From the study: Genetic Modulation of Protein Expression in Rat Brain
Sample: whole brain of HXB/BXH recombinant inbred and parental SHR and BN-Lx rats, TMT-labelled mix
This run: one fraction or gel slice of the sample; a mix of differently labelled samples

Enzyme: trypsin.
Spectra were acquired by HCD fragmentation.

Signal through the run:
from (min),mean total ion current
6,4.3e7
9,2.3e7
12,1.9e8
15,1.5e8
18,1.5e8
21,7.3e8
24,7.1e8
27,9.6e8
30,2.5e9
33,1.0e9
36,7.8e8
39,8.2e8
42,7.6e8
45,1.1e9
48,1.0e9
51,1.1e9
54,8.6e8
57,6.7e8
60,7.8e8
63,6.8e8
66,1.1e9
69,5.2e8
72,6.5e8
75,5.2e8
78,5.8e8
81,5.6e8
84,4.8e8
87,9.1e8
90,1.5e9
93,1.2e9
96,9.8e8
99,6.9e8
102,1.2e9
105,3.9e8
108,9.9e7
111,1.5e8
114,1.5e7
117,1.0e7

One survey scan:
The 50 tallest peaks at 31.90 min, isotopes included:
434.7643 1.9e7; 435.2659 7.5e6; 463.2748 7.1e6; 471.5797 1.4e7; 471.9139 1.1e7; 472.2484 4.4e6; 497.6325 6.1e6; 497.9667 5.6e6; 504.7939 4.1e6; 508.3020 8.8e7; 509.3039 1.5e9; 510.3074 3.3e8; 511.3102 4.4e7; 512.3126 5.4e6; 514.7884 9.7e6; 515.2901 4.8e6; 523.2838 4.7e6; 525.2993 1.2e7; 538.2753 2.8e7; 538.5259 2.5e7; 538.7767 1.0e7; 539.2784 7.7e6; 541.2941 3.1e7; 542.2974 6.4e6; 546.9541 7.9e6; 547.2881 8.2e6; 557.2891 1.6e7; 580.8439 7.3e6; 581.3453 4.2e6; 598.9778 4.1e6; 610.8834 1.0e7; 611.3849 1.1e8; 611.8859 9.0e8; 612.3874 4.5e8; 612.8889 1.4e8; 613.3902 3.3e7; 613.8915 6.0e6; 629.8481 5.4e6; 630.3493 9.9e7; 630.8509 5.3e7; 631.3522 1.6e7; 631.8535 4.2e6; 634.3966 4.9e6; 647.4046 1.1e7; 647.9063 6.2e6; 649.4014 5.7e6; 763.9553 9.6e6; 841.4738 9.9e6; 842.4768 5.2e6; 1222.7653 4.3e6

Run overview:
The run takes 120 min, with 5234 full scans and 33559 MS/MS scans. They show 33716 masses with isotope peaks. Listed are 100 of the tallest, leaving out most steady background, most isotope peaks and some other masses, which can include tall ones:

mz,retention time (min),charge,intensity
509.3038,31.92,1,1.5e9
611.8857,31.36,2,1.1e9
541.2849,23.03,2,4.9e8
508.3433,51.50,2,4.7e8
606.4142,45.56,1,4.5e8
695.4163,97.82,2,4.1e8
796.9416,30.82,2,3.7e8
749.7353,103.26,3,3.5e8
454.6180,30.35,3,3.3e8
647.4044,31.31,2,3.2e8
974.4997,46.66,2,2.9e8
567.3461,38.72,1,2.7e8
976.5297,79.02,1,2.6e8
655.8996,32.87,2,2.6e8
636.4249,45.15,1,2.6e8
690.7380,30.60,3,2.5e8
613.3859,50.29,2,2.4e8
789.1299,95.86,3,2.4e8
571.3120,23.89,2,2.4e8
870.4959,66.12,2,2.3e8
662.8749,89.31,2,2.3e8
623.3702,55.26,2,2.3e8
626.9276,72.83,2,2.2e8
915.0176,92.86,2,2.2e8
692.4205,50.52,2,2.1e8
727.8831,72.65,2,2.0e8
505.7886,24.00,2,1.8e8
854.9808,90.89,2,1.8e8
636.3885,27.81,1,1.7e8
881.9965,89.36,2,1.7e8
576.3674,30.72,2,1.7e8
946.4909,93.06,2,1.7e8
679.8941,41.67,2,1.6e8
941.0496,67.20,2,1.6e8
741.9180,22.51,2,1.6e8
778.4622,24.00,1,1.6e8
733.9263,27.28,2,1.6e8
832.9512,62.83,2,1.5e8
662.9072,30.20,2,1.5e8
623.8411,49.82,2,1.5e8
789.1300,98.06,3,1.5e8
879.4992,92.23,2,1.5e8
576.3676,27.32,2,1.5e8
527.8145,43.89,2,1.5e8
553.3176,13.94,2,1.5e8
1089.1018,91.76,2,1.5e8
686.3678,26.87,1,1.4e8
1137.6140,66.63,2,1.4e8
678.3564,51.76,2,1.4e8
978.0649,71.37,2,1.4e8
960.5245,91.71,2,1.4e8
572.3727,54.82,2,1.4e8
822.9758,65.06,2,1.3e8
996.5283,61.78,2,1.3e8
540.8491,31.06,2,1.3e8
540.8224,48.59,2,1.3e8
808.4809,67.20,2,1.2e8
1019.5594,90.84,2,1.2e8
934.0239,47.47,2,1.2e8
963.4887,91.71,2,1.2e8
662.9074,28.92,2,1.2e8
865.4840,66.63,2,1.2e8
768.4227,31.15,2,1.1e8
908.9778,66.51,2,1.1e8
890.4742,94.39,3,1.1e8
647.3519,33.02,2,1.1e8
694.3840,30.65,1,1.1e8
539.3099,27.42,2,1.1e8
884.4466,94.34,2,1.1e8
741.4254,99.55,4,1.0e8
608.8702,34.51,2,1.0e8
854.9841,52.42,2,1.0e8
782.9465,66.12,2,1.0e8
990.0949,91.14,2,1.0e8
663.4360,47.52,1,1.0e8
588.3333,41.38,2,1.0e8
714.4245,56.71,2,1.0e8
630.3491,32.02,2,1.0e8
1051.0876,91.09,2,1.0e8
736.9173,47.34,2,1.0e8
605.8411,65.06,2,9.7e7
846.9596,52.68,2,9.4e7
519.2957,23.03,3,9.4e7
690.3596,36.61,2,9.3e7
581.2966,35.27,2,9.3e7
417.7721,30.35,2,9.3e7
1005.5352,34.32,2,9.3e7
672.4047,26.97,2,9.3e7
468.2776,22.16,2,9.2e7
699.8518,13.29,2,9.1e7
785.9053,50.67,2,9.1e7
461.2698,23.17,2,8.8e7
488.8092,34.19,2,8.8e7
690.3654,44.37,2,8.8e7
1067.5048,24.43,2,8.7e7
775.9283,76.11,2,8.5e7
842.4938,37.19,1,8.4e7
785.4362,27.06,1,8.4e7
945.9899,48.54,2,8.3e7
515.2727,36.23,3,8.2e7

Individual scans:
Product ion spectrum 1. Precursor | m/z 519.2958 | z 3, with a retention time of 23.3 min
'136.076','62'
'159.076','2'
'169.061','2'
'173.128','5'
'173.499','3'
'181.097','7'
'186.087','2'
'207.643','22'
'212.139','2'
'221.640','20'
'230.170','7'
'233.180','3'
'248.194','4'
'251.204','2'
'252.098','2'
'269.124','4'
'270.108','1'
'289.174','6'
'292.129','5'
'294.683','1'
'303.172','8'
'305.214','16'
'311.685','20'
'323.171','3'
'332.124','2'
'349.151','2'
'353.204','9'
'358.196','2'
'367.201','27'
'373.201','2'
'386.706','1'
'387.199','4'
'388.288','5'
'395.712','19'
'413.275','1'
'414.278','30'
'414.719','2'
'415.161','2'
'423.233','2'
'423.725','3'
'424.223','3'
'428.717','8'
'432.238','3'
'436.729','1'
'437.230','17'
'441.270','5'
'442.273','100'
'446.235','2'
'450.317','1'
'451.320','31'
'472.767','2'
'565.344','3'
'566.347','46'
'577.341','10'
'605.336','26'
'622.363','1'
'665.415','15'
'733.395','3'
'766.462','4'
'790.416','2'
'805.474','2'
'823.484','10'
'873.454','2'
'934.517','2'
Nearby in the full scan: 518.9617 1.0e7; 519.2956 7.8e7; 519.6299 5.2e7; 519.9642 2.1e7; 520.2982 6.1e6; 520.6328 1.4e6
Assignments: 451.320 = y1 | 566.347 = y2 | 665.415 = y3 | 766.462 = y4 | 823.484 = y5 | 442.273 = b1 | 221.640 = b1²⁺ | 605.336 = b2 | 303.172 = b2²⁺ | 733.395 = b3 | 367.201 = b3²⁺ | 790.416 = b4 | 395.712 = b4²⁺ | 446.235 = b5²⁺ | 805.474 = y5-H2O | 934.517 = y6-NH3 | 358.196 = b3-H2O²⁺ | 386.706 = b4-H2O²⁺ | 387.199 = b4-NH3²⁺ | 873.454 = b5-H2O | 437.230 = b5-H2O²⁺ | 414.278 = a1 | 577.341 = a2 | 159.076 = int. GT | 186.087 = int. QG | 292.129 = int. YQ | 349.151 = int. YQG | 136.076 = immonium Y | 305.214 = whole tag
Possible peptides:
* (+304.21)-HYQGTVDK(+304.21) (prob. 0.99)
Source protein: Syntaxin-binding protein 1 (Stxbp1, P61765)

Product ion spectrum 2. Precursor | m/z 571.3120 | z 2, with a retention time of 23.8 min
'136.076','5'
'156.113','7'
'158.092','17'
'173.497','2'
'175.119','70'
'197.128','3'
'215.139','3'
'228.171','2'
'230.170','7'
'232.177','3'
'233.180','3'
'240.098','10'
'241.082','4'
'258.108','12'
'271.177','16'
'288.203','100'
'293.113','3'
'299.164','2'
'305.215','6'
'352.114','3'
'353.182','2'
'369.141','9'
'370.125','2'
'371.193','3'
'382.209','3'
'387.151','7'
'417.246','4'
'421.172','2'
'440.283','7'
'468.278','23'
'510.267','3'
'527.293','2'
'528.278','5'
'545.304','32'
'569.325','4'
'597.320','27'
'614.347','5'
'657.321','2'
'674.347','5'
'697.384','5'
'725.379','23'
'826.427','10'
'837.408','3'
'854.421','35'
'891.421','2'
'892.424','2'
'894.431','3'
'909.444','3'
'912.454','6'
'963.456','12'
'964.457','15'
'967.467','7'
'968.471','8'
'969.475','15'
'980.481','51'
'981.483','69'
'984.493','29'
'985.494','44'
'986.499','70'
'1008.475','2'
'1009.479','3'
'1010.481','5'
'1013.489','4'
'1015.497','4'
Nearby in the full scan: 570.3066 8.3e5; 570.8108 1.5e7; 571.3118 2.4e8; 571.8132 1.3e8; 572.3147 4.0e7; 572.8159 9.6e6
Assignments: 175.119 = y1 | 288.203 = y2 | 417.246 = y3 | 545.304 = y5 | 674.347 = y6 | 468.278 = b1 | 597.320 = b2 | 725.379 = b4 | 854.421 = b5 | 158.092 = y1-NH3 | 271.177 = y2-NH3 | 527.293 = y5-H2O | 528.278 = y5-NH3 | 657.321 = y6-NH3 | 440.283 = a1 | 569.325 = a2 | 697.384 = a4 | 826.427 = a5 | 240.098 = int. EAG-H2O | 258.108 = int. EAG | 371.193 = int. AGEI | 387.151 = int. EAGE | 136.076 = immonium Y | 305.215 = whole tag
Possible peptides:
* (+304.21)-YEAGEIR (prob. 0.95)
Source protein: Solute carrier organic anion transporter family member 3A1 (Slco3a1, Q99N02)

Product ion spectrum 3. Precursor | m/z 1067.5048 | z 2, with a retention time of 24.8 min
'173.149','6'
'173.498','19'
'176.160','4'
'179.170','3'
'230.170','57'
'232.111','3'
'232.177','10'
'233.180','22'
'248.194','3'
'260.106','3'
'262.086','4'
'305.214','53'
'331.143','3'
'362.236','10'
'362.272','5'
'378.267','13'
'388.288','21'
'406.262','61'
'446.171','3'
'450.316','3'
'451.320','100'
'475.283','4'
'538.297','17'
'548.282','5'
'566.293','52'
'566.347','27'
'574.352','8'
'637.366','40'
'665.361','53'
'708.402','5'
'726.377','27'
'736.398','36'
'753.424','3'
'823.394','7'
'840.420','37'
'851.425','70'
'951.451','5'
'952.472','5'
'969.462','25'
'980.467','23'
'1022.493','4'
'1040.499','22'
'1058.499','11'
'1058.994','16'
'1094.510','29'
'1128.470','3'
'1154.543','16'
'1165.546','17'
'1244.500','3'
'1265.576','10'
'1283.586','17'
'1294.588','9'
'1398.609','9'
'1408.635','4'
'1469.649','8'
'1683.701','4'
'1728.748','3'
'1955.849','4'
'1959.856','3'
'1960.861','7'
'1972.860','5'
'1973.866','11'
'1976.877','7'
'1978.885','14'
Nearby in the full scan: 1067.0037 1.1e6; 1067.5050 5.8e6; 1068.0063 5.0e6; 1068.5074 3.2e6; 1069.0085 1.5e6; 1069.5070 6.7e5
Assignments: 451.320 = y1 | 566.347 = y2 | 726.377 = y3 | 840.420 = y4 | 969.462 = y5 | 1040.499 = y6 | 1154.543 = y7 | 1283.586 = y8 | 1398.609 = y9 | 1469.649 = y10 | 1728.748 = y12 | 406.262 = b1 | 566.293 = b2 | 665.361 = b3 | 736.398 = b4 | 851.425 = b5 | 980.467 = b6 | 1094.510 = b7 | 1165.546 = b8 | 1294.588 = b9 | 1408.635 = b10 | 1683.701 = b12 | 823.394 = y4-NH3 | 951.451 = y5-H2O | 1022.493 = y6-H2O | 1265.576 = y8-H2O | 548.282 = b2-H2O | 378.267 = a1 | 538.297 = a2 | 637.366 = a3 | 708.402 = a4 | 952.472 = a6 | 1058.499 = parent-H2O²⁺ | 1058.994 = parent-NH3²⁺ | 232.111 = int. C(+57.02)V-CO | 260.106 = int. C(+57.02)V | 331.143 = int. C(+57.02)VA | 446.171 = int. C(+57.02)VAD | 305.214 = whole tag
Possible peptides:
* (+304.21)-TC(+57.02)VADENAENC(+57.02)DK(+304.21) (prob. 0.99)
Source protein: Albumin (Alb, P02770)

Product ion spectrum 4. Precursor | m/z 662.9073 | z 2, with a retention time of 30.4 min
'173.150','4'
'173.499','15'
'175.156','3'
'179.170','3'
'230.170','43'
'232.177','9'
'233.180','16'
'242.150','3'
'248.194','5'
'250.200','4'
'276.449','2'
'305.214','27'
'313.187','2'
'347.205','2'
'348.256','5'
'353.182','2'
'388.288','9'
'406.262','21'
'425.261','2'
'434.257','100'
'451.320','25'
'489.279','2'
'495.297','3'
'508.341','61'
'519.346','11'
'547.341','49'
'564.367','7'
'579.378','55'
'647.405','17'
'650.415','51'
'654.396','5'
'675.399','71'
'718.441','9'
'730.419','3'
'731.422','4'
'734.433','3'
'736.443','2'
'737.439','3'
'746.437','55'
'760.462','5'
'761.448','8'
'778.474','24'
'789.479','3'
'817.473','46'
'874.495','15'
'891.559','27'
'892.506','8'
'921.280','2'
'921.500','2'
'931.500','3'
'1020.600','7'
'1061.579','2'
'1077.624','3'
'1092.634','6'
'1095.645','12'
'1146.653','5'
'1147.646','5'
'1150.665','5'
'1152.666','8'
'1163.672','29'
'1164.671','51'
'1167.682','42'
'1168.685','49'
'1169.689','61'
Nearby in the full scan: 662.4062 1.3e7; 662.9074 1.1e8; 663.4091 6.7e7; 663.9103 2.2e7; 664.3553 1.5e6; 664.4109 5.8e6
Assignments: 451.320 = y1 | 508.341 = y2 | 579.378 = y3 | 650.415 = y4 | 778.474 = y5 | 891.559 = y6 | 434.257 = b1 | 547.341 = b2 | 675.399 = b3 | 746.437 = b4 | 817.473 = b5 | 874.495 = b6 | 761.448 = y5-NH3 | 406.262 = a1 | 519.346 = a2 | 647.405 = a3 | 718.441 = a4 | 789.479 = a5 | 654.396 = parent-NH3²⁺ | 242.150 = int. LQ | 313.187 = int. LQA | 305.214 = whole tag
Possible peptides:
* (+304.21)-ELQAAGK(+304.21) (prob. 0.99)
Source protein: Glucose-6-phosphate isomerase (Gpi, Q6P6V0)

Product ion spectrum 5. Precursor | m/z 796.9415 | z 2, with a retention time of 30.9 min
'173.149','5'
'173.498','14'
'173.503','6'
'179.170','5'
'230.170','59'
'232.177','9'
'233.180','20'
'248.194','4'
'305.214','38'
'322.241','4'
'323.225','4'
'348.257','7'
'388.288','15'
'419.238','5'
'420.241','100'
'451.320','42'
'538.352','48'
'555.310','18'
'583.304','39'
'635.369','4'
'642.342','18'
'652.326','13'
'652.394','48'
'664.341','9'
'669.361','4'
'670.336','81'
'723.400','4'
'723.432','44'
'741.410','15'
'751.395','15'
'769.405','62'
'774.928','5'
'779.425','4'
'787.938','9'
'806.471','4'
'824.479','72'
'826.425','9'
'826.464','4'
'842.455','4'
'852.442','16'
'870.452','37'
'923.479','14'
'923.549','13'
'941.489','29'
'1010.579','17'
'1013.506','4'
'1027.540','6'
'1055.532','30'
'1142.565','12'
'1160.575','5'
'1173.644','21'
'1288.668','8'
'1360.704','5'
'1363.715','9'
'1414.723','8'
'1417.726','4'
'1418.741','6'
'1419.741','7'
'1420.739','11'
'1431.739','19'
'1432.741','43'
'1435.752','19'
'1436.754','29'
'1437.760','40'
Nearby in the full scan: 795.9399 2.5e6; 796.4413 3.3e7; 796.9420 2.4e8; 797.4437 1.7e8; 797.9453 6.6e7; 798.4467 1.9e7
Assignments: 451.320 = y1 | 538.352 = y2 | 652.394 = y3 | 723.432 = y4 | 824.479 = y5 | 923.549 = y6 | 1010.579 = y7 | 1173.644 = y8 | 420.241 = b1 | 583.304 = b2 | 670.336 = b3 | 769.405 = b4 | 870.452 = b5 | 941.489 = b6 | 1055.532 = b7 | 1142.565 = b8 | 635.369 = y3-NH3 | 806.471 = y5-H2O | 652.326 = b3-H2O | 751.395 = b4-H2O | 852.442 = b5-H2O | 923.479 = b6-H2O | 555.310 = a2 | 642.342 = a3 | 741.410 = a4 | 842.455 = a5 | 1027.540 = a7 | 787.938 = parent-H2O²⁺ | 305.214 = whole tag
Possible peptides:
* (+304.21)-DYSVTANSK(+304.21) (prob. 0.99)
Source protein: L-lactate dehydrogenase B chain (Ldhb, P42123) (or a close relative)

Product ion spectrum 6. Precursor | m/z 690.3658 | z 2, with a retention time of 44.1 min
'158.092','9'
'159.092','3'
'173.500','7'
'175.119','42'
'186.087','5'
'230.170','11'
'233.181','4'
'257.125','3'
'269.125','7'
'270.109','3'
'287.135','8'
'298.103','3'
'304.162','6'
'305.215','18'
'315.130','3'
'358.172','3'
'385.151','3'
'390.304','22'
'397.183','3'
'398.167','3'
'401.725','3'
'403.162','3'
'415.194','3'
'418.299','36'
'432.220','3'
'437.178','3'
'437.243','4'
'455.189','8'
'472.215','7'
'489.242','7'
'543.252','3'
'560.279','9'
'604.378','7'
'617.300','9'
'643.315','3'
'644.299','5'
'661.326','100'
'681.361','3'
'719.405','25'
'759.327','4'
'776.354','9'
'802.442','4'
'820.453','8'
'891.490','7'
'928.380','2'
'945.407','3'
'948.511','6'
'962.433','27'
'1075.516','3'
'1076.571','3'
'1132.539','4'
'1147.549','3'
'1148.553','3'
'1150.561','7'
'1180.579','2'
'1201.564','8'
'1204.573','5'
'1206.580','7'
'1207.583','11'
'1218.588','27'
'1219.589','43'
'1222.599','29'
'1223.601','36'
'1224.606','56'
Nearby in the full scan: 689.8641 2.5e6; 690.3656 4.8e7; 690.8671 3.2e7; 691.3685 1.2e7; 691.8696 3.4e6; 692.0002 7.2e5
Assignments: 175.119 = y1 | 304.162 = y2 | 432.220 = y3 | 489.242 = y4 | 560.279 = y5 | 661.326 = y6 | 776.354 = y7 | 962.433 = y8 | 418.299 = b1 | 604.378 = b2 | 719.405 = b3 | 820.453 = b4 | 891.490 = b5 | 948.511 = b6 | 1076.571 = b7 | 158.092 = y1-NH3 | 287.135 = y2-NH3 | 415.194 = y3-NH3 | 472.215 = y4-NH3 | 543.252 = y5-NH3 | 643.315 = y6-H2O | 644.299 = y6-NH3 | 759.327 = y7-NH3 | 945.407 = y8-NH3 | 802.442 = b4-H2O | 390.304 = a1 | 681.361 = parent-H2O²⁺ | 186.087 = int. GQ | 257.125 = int. AGQ | 315.130 = int. GQE | 358.172 = int. TAGQ | 385.151 = int. WDT-H2O | 403.162 = int. WDT | 159.092 = immonium W | 305.215 = whole tag
Possible peptides:
* (+304.21)-IWDTAGQER (prob. 0.60)
* (+304.21)-LWDTAGQER (prob. 0.40)
Source protein: Ras-related protein Rab-1A (Rab1A, Q6NYB7) (or a close relative)

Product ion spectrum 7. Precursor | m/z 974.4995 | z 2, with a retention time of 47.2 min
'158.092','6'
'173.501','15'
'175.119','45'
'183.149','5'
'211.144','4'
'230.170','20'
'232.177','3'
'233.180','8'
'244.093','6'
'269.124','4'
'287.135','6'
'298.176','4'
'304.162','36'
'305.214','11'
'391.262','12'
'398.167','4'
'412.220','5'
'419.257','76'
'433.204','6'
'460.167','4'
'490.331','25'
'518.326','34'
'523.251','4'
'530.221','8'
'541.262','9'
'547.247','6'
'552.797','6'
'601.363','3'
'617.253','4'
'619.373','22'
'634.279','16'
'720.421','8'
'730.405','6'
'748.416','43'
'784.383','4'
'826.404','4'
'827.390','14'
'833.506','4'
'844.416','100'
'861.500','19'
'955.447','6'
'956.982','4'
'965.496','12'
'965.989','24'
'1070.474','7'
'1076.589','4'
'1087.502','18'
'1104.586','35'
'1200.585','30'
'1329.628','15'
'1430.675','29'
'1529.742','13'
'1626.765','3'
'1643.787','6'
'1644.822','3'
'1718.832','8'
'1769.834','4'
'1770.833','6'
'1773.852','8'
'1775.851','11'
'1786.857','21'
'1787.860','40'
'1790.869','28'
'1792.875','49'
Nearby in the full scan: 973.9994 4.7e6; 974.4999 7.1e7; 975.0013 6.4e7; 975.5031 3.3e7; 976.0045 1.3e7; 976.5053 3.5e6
Assignments: 175.119 = y1 | 304.162 = y2 | 433.204 = y3 | 547.247 = y4 | 634.279 = y5 | 844.416 = y7 | 1087.502 = y9 | 1200.585 = y10 | 1329.628 = y11 | 1430.675 = y12 | 1529.742 = y13 | 419.257 = b1 | 518.326 = b2 | 619.373 = b3 | 748.416 = b4 | 861.500 = b5 | 1104.586 = b7 | 158.092 = y1-NH3 | 287.135 = y2-NH3 | 530.221 = y4-NH3 | 617.253 = y5-NH3 | 826.404 = y7-H2O | 827.390 = y7-NH3 | 955.447 = y8-H2O | 1070.474 = y9-NH3 | 601.363 = b3-H2O | 730.405 = b4-H2O | 391.262 = a1 | 490.331 = a2 | 720.421 = a4 | 833.506 = a5 | 1076.589 = a7 | 965.496 = parent-H2O²⁺ | 965.989 = parent-NH3²⁺ | 183.149 = int. PL-CO | 211.144 = int. PL | 244.093 = int. NE | 298.176 = int. PLS | 412.220 = int. PLSN | 460.167 = int. SNEE | 541.262 = int. PLSNE | 305.214 = whole tag
Possible peptides:
* (+304.21)-NVTELNEPLSNEER (prob. 0.99)
Source protein: 14-3-3 protein gamma (Ywhag, P61983)

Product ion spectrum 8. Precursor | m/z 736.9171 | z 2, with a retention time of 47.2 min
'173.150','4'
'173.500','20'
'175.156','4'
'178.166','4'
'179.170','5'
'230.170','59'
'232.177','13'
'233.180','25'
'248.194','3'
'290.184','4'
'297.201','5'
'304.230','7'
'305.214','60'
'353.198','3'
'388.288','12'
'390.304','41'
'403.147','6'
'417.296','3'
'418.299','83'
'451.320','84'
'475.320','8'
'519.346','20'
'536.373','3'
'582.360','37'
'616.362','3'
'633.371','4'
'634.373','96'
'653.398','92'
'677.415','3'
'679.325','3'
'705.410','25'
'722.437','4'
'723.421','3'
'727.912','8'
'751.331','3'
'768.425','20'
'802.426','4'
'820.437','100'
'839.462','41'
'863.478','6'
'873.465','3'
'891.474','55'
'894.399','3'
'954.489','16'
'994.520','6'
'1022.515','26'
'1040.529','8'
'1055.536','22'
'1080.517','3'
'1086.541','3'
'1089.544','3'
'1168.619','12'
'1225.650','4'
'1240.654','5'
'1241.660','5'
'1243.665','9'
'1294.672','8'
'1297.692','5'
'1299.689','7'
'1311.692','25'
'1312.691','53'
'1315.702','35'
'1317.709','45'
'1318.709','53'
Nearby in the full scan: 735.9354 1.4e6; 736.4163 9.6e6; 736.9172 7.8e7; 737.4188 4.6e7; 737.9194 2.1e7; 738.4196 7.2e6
Assignments: 451.320 = y1 | 582.360 = y2 | 653.398 = y3 | 768.425 = y4 | 839.462 = y5 | 954.489 = y6 | 1055.536 = y7 | 418.299 = b1 | 519.346 = b2 | 634.373 = b3 | 705.410 = b4 | 820.437 = b5 | 891.474 = b6 | 1022.515 = b7 | 616.362 = b3-H2O | 802.426 = b5-H2O | 873.465 = b6-H2O | 390.304 = a1 | 677.415 = a4 | 863.478 = a6 | 994.520 = a7 | 727.912 = parent-H2O²⁺ | 403.147 = int. TDAD | 305.214 = whole tag
Possible peptides:
* (+304.21)-LTDADAMK(+304.21) (prob. 0.99)
Source protein: ATP synthase F(1) complex subunit alpha, mitochondrial (Atp5f1a, P15999)

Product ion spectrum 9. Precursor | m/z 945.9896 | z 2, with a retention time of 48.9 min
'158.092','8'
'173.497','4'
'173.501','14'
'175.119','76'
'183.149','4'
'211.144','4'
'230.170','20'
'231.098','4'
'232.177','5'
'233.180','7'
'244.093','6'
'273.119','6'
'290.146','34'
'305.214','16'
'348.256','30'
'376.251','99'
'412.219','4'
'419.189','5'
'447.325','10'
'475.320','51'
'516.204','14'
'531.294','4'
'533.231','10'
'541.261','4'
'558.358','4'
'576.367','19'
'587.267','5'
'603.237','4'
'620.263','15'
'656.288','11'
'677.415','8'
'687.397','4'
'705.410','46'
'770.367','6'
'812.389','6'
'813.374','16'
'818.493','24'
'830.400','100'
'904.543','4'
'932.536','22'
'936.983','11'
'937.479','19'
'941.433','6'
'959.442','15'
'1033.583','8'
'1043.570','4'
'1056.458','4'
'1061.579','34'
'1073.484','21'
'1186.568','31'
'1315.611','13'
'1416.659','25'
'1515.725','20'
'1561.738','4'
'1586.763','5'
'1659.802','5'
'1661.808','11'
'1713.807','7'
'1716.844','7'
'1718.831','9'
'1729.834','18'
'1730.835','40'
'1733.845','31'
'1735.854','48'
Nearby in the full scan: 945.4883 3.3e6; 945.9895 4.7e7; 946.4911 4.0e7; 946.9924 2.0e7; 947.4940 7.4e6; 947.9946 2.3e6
Assignments: 175.119 = y1 | 290.146 = y2 | 419.189 = y3 | 533.231 = y4 | 620.263 = y5 | 830.400 = y7 | 959.442 = y8 | 1073.484 = y9 | 1186.568 = y10 | 1315.611 = y11 | 1416.659 = y12 | 1515.725 = y13 | 376.251 = b1 | 475.320 = b2 | 576.367 = b3 | 705.410 = b4 | 818.493 = b5 | 932.536 = b6 | 1061.579 = b7 | 158.092 = y1-NH3 | 273.119 = y2-NH3 | 516.204 = y4-NH3 | 603.237 = y5-NH3 | 812.389 = y7-H2O | 813.374 = y7-NH3 | 941.433 = y8-H2O | 1056.458 = y9-NH3 | 558.358 = b3-H2O | 687.397 = b4-H2O | 1043.570 = b7-H2O | 348.256 = a1 | 447.325 = a2 | 677.415 = a4 | 904.543 = a6 | 1033.583 = a7 | 936.983 = parent-H2O²⁺ | 937.479 = parent-NH3²⁺ | 183.149 = int. PL-CO | 211.144 = int. PL | 231.098 = int. TE | 244.093 = int. NE | 412.219 = int. PLSN | 541.261 = int. PLSNE | 656.288 = int. PLSNED | 305.214 = whole tag
Possible peptides:
* (+304.21)-AVTELNEPLSNEDR (prob. 0.99)
Source protein: 14-3-3 protein eta (Ywhah, P68511)

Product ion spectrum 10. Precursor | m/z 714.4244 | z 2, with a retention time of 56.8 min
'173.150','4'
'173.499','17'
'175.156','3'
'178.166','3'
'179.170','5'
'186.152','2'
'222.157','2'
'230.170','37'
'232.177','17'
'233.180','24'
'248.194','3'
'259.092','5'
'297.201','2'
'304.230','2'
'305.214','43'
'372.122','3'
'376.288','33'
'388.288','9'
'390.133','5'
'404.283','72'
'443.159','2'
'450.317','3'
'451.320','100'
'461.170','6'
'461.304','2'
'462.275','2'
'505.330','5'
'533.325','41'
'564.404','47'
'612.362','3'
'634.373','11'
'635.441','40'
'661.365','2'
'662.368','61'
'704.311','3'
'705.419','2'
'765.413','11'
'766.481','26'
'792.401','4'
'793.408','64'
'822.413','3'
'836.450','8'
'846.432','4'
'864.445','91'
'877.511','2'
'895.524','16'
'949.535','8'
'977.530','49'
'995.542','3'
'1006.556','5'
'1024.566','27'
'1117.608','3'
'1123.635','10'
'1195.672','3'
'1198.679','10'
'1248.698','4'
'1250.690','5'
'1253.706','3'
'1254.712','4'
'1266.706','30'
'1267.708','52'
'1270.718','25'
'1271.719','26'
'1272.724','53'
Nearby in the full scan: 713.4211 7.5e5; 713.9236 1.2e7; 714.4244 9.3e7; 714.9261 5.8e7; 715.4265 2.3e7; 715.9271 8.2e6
Assignments: 451.320 = y1 | 564.404 = y2 | 635.441 = y3 | 766.481 = y4 | 895.524 = y5 | 1024.566 = y6 | 404.283 = b1 | 533.325 = b2 | 662.368 = b3 | 793.408 = b4 | 864.445 = b5 | 977.530 = b6 | 877.511 = y5-H2O | 1006.556 = y6-H2O | 846.432 = b5-H2O | 376.288 = a1 | 505.330 = a2 | 634.373 = a3 | 765.413 = a4 | 836.450 = a5 | 949.535 = a6 | 705.419 = parent-H2O²⁺ | 259.092 = int. EE | 372.122 = int. EEM-H2O | 390.133 = int. EEM | 461.170 = int. EEMA | 305.214 = whole tag
Possible peptides:
* (+304.21)-VEEMAIK(+304.21) (prob. 0.70)
* (+304.21)-VEEMALK(+304.21) (prob. 0.30)
Source protein: Neurofilament medium polypeptide (Nefm, P12839)

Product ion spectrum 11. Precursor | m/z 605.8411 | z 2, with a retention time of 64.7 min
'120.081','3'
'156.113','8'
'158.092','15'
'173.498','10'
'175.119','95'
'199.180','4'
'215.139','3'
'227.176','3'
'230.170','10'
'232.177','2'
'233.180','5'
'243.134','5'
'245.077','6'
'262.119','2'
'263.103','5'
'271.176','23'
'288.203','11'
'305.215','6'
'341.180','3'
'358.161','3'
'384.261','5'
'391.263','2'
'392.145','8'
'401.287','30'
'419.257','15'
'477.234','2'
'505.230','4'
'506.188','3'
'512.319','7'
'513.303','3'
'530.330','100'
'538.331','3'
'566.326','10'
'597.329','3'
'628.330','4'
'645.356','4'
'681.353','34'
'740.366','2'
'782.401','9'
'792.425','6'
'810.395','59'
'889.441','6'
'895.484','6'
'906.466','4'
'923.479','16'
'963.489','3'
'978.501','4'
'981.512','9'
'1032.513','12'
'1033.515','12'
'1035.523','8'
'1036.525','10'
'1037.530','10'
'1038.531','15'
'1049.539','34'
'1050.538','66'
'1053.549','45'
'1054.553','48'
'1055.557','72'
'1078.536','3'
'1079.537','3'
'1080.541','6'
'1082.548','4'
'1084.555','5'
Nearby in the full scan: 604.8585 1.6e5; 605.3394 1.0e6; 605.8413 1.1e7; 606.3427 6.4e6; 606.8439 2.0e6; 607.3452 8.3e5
Assignments: 175.119 = y1 | 288.203 = y2 | 401.287 = y3 | 530.330 = y4 | 645.356 = y5 | 792.425 = y6 | 419.257 = b1 | 566.326 = b2 | 681.353 = b3 | 810.395 = b4 | 923.479 = b5 | 158.092 = y1-NH3 | 271.176 = y2-NH3 | 384.261 = y3-NH3 | 512.319 = y4-H2O | 513.303 = y4-NH3 | 628.330 = y5-NH3 | 391.263 = a1 | 538.331 = a2 | 782.401 = a4 | 895.484 = a5 | 597.329 = parent-NH3²⁺ | 199.180 = int. IL-CO | 215.139 = int. EI-CO | 227.176 = int. IL | 243.134 = int. EI | 245.077 = int. DE | 263.103 = int. FD | 358.161 = int. DEI | 392.145 = int. FDE | 505.230 = int. FDEI | 120.081 = immonium F | 305.215 = whole tag
Possible peptides:
* (+304.21)-NFDEILR (prob. 0.99)
Source protein: Peroxiredoxin-6 (Prdx6, O35244)

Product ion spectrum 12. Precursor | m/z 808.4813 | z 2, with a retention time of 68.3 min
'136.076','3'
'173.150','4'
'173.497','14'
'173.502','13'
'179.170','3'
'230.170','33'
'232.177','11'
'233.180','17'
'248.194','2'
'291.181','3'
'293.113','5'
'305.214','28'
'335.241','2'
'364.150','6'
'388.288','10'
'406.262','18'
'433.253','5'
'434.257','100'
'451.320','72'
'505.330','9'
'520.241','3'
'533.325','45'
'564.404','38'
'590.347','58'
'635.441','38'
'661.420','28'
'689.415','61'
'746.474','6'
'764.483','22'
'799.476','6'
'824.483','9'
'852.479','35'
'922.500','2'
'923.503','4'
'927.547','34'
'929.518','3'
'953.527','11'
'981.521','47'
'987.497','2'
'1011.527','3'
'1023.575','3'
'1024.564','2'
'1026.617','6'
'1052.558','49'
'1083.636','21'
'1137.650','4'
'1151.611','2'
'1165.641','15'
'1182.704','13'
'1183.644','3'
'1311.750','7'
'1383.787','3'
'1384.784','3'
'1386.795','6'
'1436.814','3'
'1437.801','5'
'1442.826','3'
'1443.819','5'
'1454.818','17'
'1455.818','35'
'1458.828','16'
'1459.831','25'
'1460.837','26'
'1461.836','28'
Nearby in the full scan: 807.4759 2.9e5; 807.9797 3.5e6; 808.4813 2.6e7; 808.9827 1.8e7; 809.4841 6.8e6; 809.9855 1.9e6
Assignments: 451.320 = y1 | 564.404 = y2 | 635.441 = y3 | 764.483 = y4 | 927.547 = y5 | 1026.617 = y6 | 1083.636 = y7 | 1182.704 = y8 | 434.257 = b1 | 533.325 = b2 | 590.347 = b3 | 689.415 = b4 | 852.479 = b5 | 981.521 = b6 | 1052.558 = b7 | 1165.641 = b8 | 746.474 = y4-H2O | 406.262 = a1 | 505.330 = a2 | 661.420 = a4 | 824.483 = a5 | 953.527 = a6 | 1024.564 = a7 | 1137.650 = a8 | 799.476 = parent-H2O²⁺ | 293.113 = int. YE | 364.150 = int. YEA | 136.076 = immonium Y | 305.214 = whole tag
Possible peptides:
* (+304.21)-EVGVYEALK(+304.21) (prob. 0.99)
Source protein: Malate dehydrogenase, cytoplasmic (Mdh1, O88989)

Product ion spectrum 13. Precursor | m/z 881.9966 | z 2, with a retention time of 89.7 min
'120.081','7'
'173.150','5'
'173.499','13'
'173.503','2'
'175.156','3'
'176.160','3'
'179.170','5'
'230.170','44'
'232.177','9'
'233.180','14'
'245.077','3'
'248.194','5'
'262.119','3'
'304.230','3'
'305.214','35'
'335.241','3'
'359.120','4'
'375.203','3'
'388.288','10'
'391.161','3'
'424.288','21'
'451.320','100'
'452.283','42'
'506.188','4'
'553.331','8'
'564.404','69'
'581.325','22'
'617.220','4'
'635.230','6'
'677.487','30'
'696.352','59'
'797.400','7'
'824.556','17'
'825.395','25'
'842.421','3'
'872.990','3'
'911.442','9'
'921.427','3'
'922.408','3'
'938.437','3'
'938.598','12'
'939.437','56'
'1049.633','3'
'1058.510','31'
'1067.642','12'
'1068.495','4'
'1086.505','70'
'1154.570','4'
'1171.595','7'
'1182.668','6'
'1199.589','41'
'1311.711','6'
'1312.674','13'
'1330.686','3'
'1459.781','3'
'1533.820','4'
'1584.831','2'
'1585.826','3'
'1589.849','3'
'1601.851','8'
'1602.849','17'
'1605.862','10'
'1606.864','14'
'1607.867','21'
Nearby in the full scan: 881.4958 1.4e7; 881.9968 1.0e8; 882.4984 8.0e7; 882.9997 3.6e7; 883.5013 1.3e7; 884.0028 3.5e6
Assignments: 451.320 = y1 | 564.404 = y2 | 677.487 = y3 | 824.556 = y4 | 938.598 = y5 | 1067.642 = y6 | 1182.668 = y7 | 1311.711 = y8 | 452.283 = b1 | 581.325 = b2 | 696.352 = b3 | 825.395 = b4 | 939.437 = b5 | 1086.505 = b6 | 1199.589 = b7 | 1312.674 = b8 | 1049.633 = y6-H2O | 921.427 = b5-H2O | 922.408 = b5-NH3 | 1068.495 = b6-H2O | 424.288 = a1 | 553.331 = a2 | 797.400 = a4 | 911.442 = a5 | 1058.510 = a6 | 1171.595 = a7 | 872.990 = parent-H2O²⁺ | 245.077 = int. ED | 262.119 = int. NF | 359.120 = int. DEN | 375.203 = int. NFI | 391.161 = int. ENF | 506.188 = int. DENF | 120.081 = immonium F | 305.214 = whole tag
Possible peptides:
* (+304.21)-FEDENFILK(+304.21) (prob. 0.99)
Source protein: Peptidyl-prolyl cis-trans isomerase A (Ppia, P10111)

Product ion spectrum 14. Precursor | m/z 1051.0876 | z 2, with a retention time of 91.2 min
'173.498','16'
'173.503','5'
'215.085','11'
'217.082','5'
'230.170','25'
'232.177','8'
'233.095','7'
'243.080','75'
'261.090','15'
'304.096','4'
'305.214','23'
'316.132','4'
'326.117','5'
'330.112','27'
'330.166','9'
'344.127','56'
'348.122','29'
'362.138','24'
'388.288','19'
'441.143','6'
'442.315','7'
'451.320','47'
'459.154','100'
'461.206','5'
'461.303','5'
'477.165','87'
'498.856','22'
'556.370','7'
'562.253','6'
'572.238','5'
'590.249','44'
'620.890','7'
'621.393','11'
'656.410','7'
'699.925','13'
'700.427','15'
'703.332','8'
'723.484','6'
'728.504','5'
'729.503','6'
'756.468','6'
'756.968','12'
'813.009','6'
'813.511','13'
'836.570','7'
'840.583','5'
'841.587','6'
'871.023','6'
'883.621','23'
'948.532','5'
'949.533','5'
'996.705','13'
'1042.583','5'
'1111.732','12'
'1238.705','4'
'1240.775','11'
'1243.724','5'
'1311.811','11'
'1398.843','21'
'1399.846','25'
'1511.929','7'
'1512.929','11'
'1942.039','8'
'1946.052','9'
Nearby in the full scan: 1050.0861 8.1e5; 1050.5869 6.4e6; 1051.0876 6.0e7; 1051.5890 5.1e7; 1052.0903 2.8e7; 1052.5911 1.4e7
Assignments: 451.320 = y1 | 883.621 = y2 | 996.705 = y3 | 1111.732 = y4 | 1240.775 = y5 | 1311.811 = y6 | 656.410 = y6²⁺ | 1398.843 = y7 | 699.925 = y7²⁺ | 1511.929 = y8 | 756.468 = y8²⁺ | 813.009 = y9²⁺ | 261.090 = b2 | 362.138 = b3 | 477.165 = b4 | 590.249 = b5 | 703.332 = b6 | 243.080 = b2-H2O | 344.127 = b3-H2O | 459.154 = b4-H2O | 572.238 = b5-H2O | 233.095 = a2 | 562.253 = a5 | 1042.583 = parent-NH3²⁺ | 217.082 = int. TD | 330.112 = int. MTD-H2O | 330.166 = int. TDL | 348.122 = int. MTD | 461.206 = int. MTDL | 305.214 = whole tag | 700.427 = y7²⁺+i | 1399.846 = y7+i | 1512.929 = y8+i
Possible peptides:
* (+42.01)-SMTDLLSAEDIK(+304.21)K(+304.21) (prob. 0.99)
Source protein: Parvalbumin alpha (Pvalb, P02625)

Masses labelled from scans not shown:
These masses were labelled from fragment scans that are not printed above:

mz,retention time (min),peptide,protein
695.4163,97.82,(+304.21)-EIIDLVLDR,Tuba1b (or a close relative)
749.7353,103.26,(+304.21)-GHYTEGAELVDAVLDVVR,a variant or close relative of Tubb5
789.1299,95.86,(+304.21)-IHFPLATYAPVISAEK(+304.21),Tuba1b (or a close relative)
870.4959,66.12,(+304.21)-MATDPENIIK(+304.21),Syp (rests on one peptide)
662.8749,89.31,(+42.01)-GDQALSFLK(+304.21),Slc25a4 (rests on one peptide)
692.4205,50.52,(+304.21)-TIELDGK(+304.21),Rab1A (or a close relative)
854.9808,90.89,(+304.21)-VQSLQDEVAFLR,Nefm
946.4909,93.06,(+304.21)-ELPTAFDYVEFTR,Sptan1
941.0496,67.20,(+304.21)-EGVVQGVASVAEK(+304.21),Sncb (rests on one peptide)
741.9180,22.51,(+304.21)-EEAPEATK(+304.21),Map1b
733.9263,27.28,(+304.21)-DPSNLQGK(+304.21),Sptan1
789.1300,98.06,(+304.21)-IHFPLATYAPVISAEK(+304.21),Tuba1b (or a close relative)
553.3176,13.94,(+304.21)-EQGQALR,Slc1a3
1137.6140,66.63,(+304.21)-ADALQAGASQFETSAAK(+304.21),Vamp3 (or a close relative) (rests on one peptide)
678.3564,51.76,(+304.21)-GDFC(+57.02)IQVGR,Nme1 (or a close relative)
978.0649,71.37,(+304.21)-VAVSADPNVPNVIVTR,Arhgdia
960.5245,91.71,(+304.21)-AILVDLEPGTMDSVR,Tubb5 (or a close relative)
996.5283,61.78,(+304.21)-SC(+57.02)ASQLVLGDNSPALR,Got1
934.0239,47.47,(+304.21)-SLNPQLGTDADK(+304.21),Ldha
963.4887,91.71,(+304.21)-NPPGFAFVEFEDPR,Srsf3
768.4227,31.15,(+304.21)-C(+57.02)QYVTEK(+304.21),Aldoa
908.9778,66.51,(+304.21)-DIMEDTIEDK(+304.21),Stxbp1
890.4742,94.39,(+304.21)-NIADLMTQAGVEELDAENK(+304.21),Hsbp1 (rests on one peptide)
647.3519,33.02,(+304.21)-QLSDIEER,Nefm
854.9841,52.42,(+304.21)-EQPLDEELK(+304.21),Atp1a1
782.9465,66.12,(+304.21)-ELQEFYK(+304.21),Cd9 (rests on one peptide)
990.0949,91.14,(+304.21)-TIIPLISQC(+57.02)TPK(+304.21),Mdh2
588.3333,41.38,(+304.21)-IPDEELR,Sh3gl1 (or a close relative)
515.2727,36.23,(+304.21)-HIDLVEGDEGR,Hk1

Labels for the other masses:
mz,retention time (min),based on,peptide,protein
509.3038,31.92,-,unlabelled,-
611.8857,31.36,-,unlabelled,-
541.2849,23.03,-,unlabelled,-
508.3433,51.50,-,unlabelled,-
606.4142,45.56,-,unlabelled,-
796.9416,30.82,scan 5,(+304.21)-DYSVTANSK(+304.21),Ldhb (or a close relative)
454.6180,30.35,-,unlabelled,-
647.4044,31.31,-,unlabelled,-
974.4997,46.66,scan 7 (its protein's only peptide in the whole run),(+304.21)-NVTELNEPLSNEER,Ywhag (rests on one peptide)
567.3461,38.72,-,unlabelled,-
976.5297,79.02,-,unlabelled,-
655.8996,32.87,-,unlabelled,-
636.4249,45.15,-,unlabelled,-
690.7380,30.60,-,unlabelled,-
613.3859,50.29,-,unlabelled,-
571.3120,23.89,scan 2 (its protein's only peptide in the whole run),(+304.21)-YEAGEIR,Slco3a1 (rests on one peptide)
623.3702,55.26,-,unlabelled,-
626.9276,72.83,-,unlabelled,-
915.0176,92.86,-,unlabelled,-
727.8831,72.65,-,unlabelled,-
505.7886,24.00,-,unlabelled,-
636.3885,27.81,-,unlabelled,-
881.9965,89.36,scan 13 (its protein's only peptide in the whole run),(+304.21)-FEDENFILK(+304.21),Ppia (rests on one peptide)
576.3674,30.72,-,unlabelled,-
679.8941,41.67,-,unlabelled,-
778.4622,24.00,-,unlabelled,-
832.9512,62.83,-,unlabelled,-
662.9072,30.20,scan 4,(+304.21)-ELQAAGK(+304.21),Gpi
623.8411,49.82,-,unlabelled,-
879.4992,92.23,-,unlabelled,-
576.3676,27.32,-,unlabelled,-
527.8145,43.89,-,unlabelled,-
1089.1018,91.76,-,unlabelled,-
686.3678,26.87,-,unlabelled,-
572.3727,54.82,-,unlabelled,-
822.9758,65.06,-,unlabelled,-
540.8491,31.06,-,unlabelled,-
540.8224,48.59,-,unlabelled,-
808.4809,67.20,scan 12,(+304.21)-EVGVYEALK(+304.21),Mdh1
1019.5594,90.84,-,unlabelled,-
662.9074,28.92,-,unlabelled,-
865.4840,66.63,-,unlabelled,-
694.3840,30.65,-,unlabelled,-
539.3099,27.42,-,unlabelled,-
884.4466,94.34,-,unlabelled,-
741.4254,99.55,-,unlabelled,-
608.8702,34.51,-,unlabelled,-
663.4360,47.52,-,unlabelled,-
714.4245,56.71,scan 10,(+304.21)-VEEMAIK(+304.21) (I or L uncertain),Nefm
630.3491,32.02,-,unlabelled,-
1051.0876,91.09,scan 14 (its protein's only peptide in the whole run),(+42.01)-SMTDLLSAEDIK(+304.21)K(+304.21),Pvalb (rests on one peptide)
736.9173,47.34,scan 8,(+304.21)-LTDADAMK(+304.21),Atp5f1a
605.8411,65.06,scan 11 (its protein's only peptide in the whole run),(+304.21)-NFDEILR,Prdx6 (rests on one peptide)
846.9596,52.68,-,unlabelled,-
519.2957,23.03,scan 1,(+304.21)-HYQGTVDK(+304.21),Stxbp1
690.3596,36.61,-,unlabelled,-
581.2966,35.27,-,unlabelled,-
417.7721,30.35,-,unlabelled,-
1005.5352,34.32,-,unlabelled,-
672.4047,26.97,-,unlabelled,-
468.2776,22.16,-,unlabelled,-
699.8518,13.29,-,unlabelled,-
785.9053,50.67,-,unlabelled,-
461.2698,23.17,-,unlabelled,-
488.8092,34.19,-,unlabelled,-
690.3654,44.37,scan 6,(+304.21)-IWDTAGQER (I or L uncertain),Rab1A (or a close relative)
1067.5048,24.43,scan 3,(+304.21)-TC(+57.02)VADENAENC(+57.02)DK(+304.21),Alb
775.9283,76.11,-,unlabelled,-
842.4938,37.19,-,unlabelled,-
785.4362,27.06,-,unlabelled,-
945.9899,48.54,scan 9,(+304.21)-AVTELNEPLSNEDR,Ywhah

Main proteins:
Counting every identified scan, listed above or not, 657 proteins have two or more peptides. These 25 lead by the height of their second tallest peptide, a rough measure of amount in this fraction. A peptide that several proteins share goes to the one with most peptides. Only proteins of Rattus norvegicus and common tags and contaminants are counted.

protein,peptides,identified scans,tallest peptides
"Tubulin alpha-1B chain (Tuba1b, Q6P9V9) (or a close relative)",9,54,4.1e8 2.4e8 2.9e7
"Spectrin alpha chain, non-erythrocytic 1 (Sptan1, P16086)",23,80,1.7e8 1.6e8 5.4e7
"Tubulin beta-5 chain (Tubb5, P69897) (or a close relative)",7,60,3.5e8 1.4e8 2.1e7
"Neurofilament medium polypeptide (Nefm, P12839)",5,39,1.8e8 1.1e8 1.0e8
"Syntaxin-binding protein 1 (Stxbp1, P61765)",5,33,1.1e8 9.4e7 7.2e6
"Ras-related protein Rab-1A (Rab1A, Q6NYB7) (or a close relative)",4,16,2.1e8 8.8e7 5.8e7
"Sodium/potassium-transporting ATPase subunit alpha-1 (Atp1a1, P06685)",12,77,1.0e8 8.4e7 4.8e7
"Glucose-6-phosphate isomerase (Gpi, Q6P6V0)",3,13,1.5e8 7.8e7 3.4e6
"Transketolase (Tkt, P50137)",5,25,8.1e7 7.7e7 4.4e7
"Glial fibrillary acidic protein (Gfap, P47819)",5,23,7.3e7 7.0e7 7.0e7
"Aspartate aminotransferase, cytoplasmic (Got1, P13221)",3,17,1.3e8 6.8e7 2.2e6
"Microtubule-associated protein 1B (Map1b, P15205)",10,19,1.6e8 6.7e7 1.3e7
"Hexokinase-1 (Hk1, P05708)",3,20,8.2e7 5.0e7 2.4e7
"L-lactate dehydrogenase B chain (Ldhb, P42123)",4,15,3.7e8 4.6e7 6.0e6
"Rab GDP dissociation inhibitor alpha (Gdi1, P50398)",2,9,5.4e7 4.5e7
"Malate dehydrogenase, mitochondrial (Mdh2, P04636)",4,22,1.0e8 3.9e7 6.6e5
"Spectrin beta chain (Sptbn1, A6JQC5)",18,51,6.3e7 3.7e7 1.5e7
"Dihydropyrimidinase-related protein 1 (Crmp1, Q62950)",3,13,4.8e7 3.2e7 7.2e6
"Actin, cytoplasmic 2 (Actg1, P63259)",5,12,3.2e7 3.2e7 8.2e6
"Neurofilament light polypeptide (Nefl, P19527)",3,13,5.5e7 2.8e7 1.9e6
"Neuronal-specific septin-3 (Septin3, Q9WU34)",4,11,4.4e7 2.6e7 4.4e6
"Serine/threonine-protein phosphatase 2A catalytic subunit alpha isoform (Ppp2ca, P63331)",2,9,3.2e7 2.5e7
"Dynactin subunit 2 (Dctn2, Q6AYH5)",2,17,7.0e7 2.4e7
"Contactin-1 (Cntn1, Q63198)",6,27,4.7e7 2.3e7 1.6e7
"Brevican core protein (Bcan, P55068)",7,28,5.1e7 2.2e7 1.4e7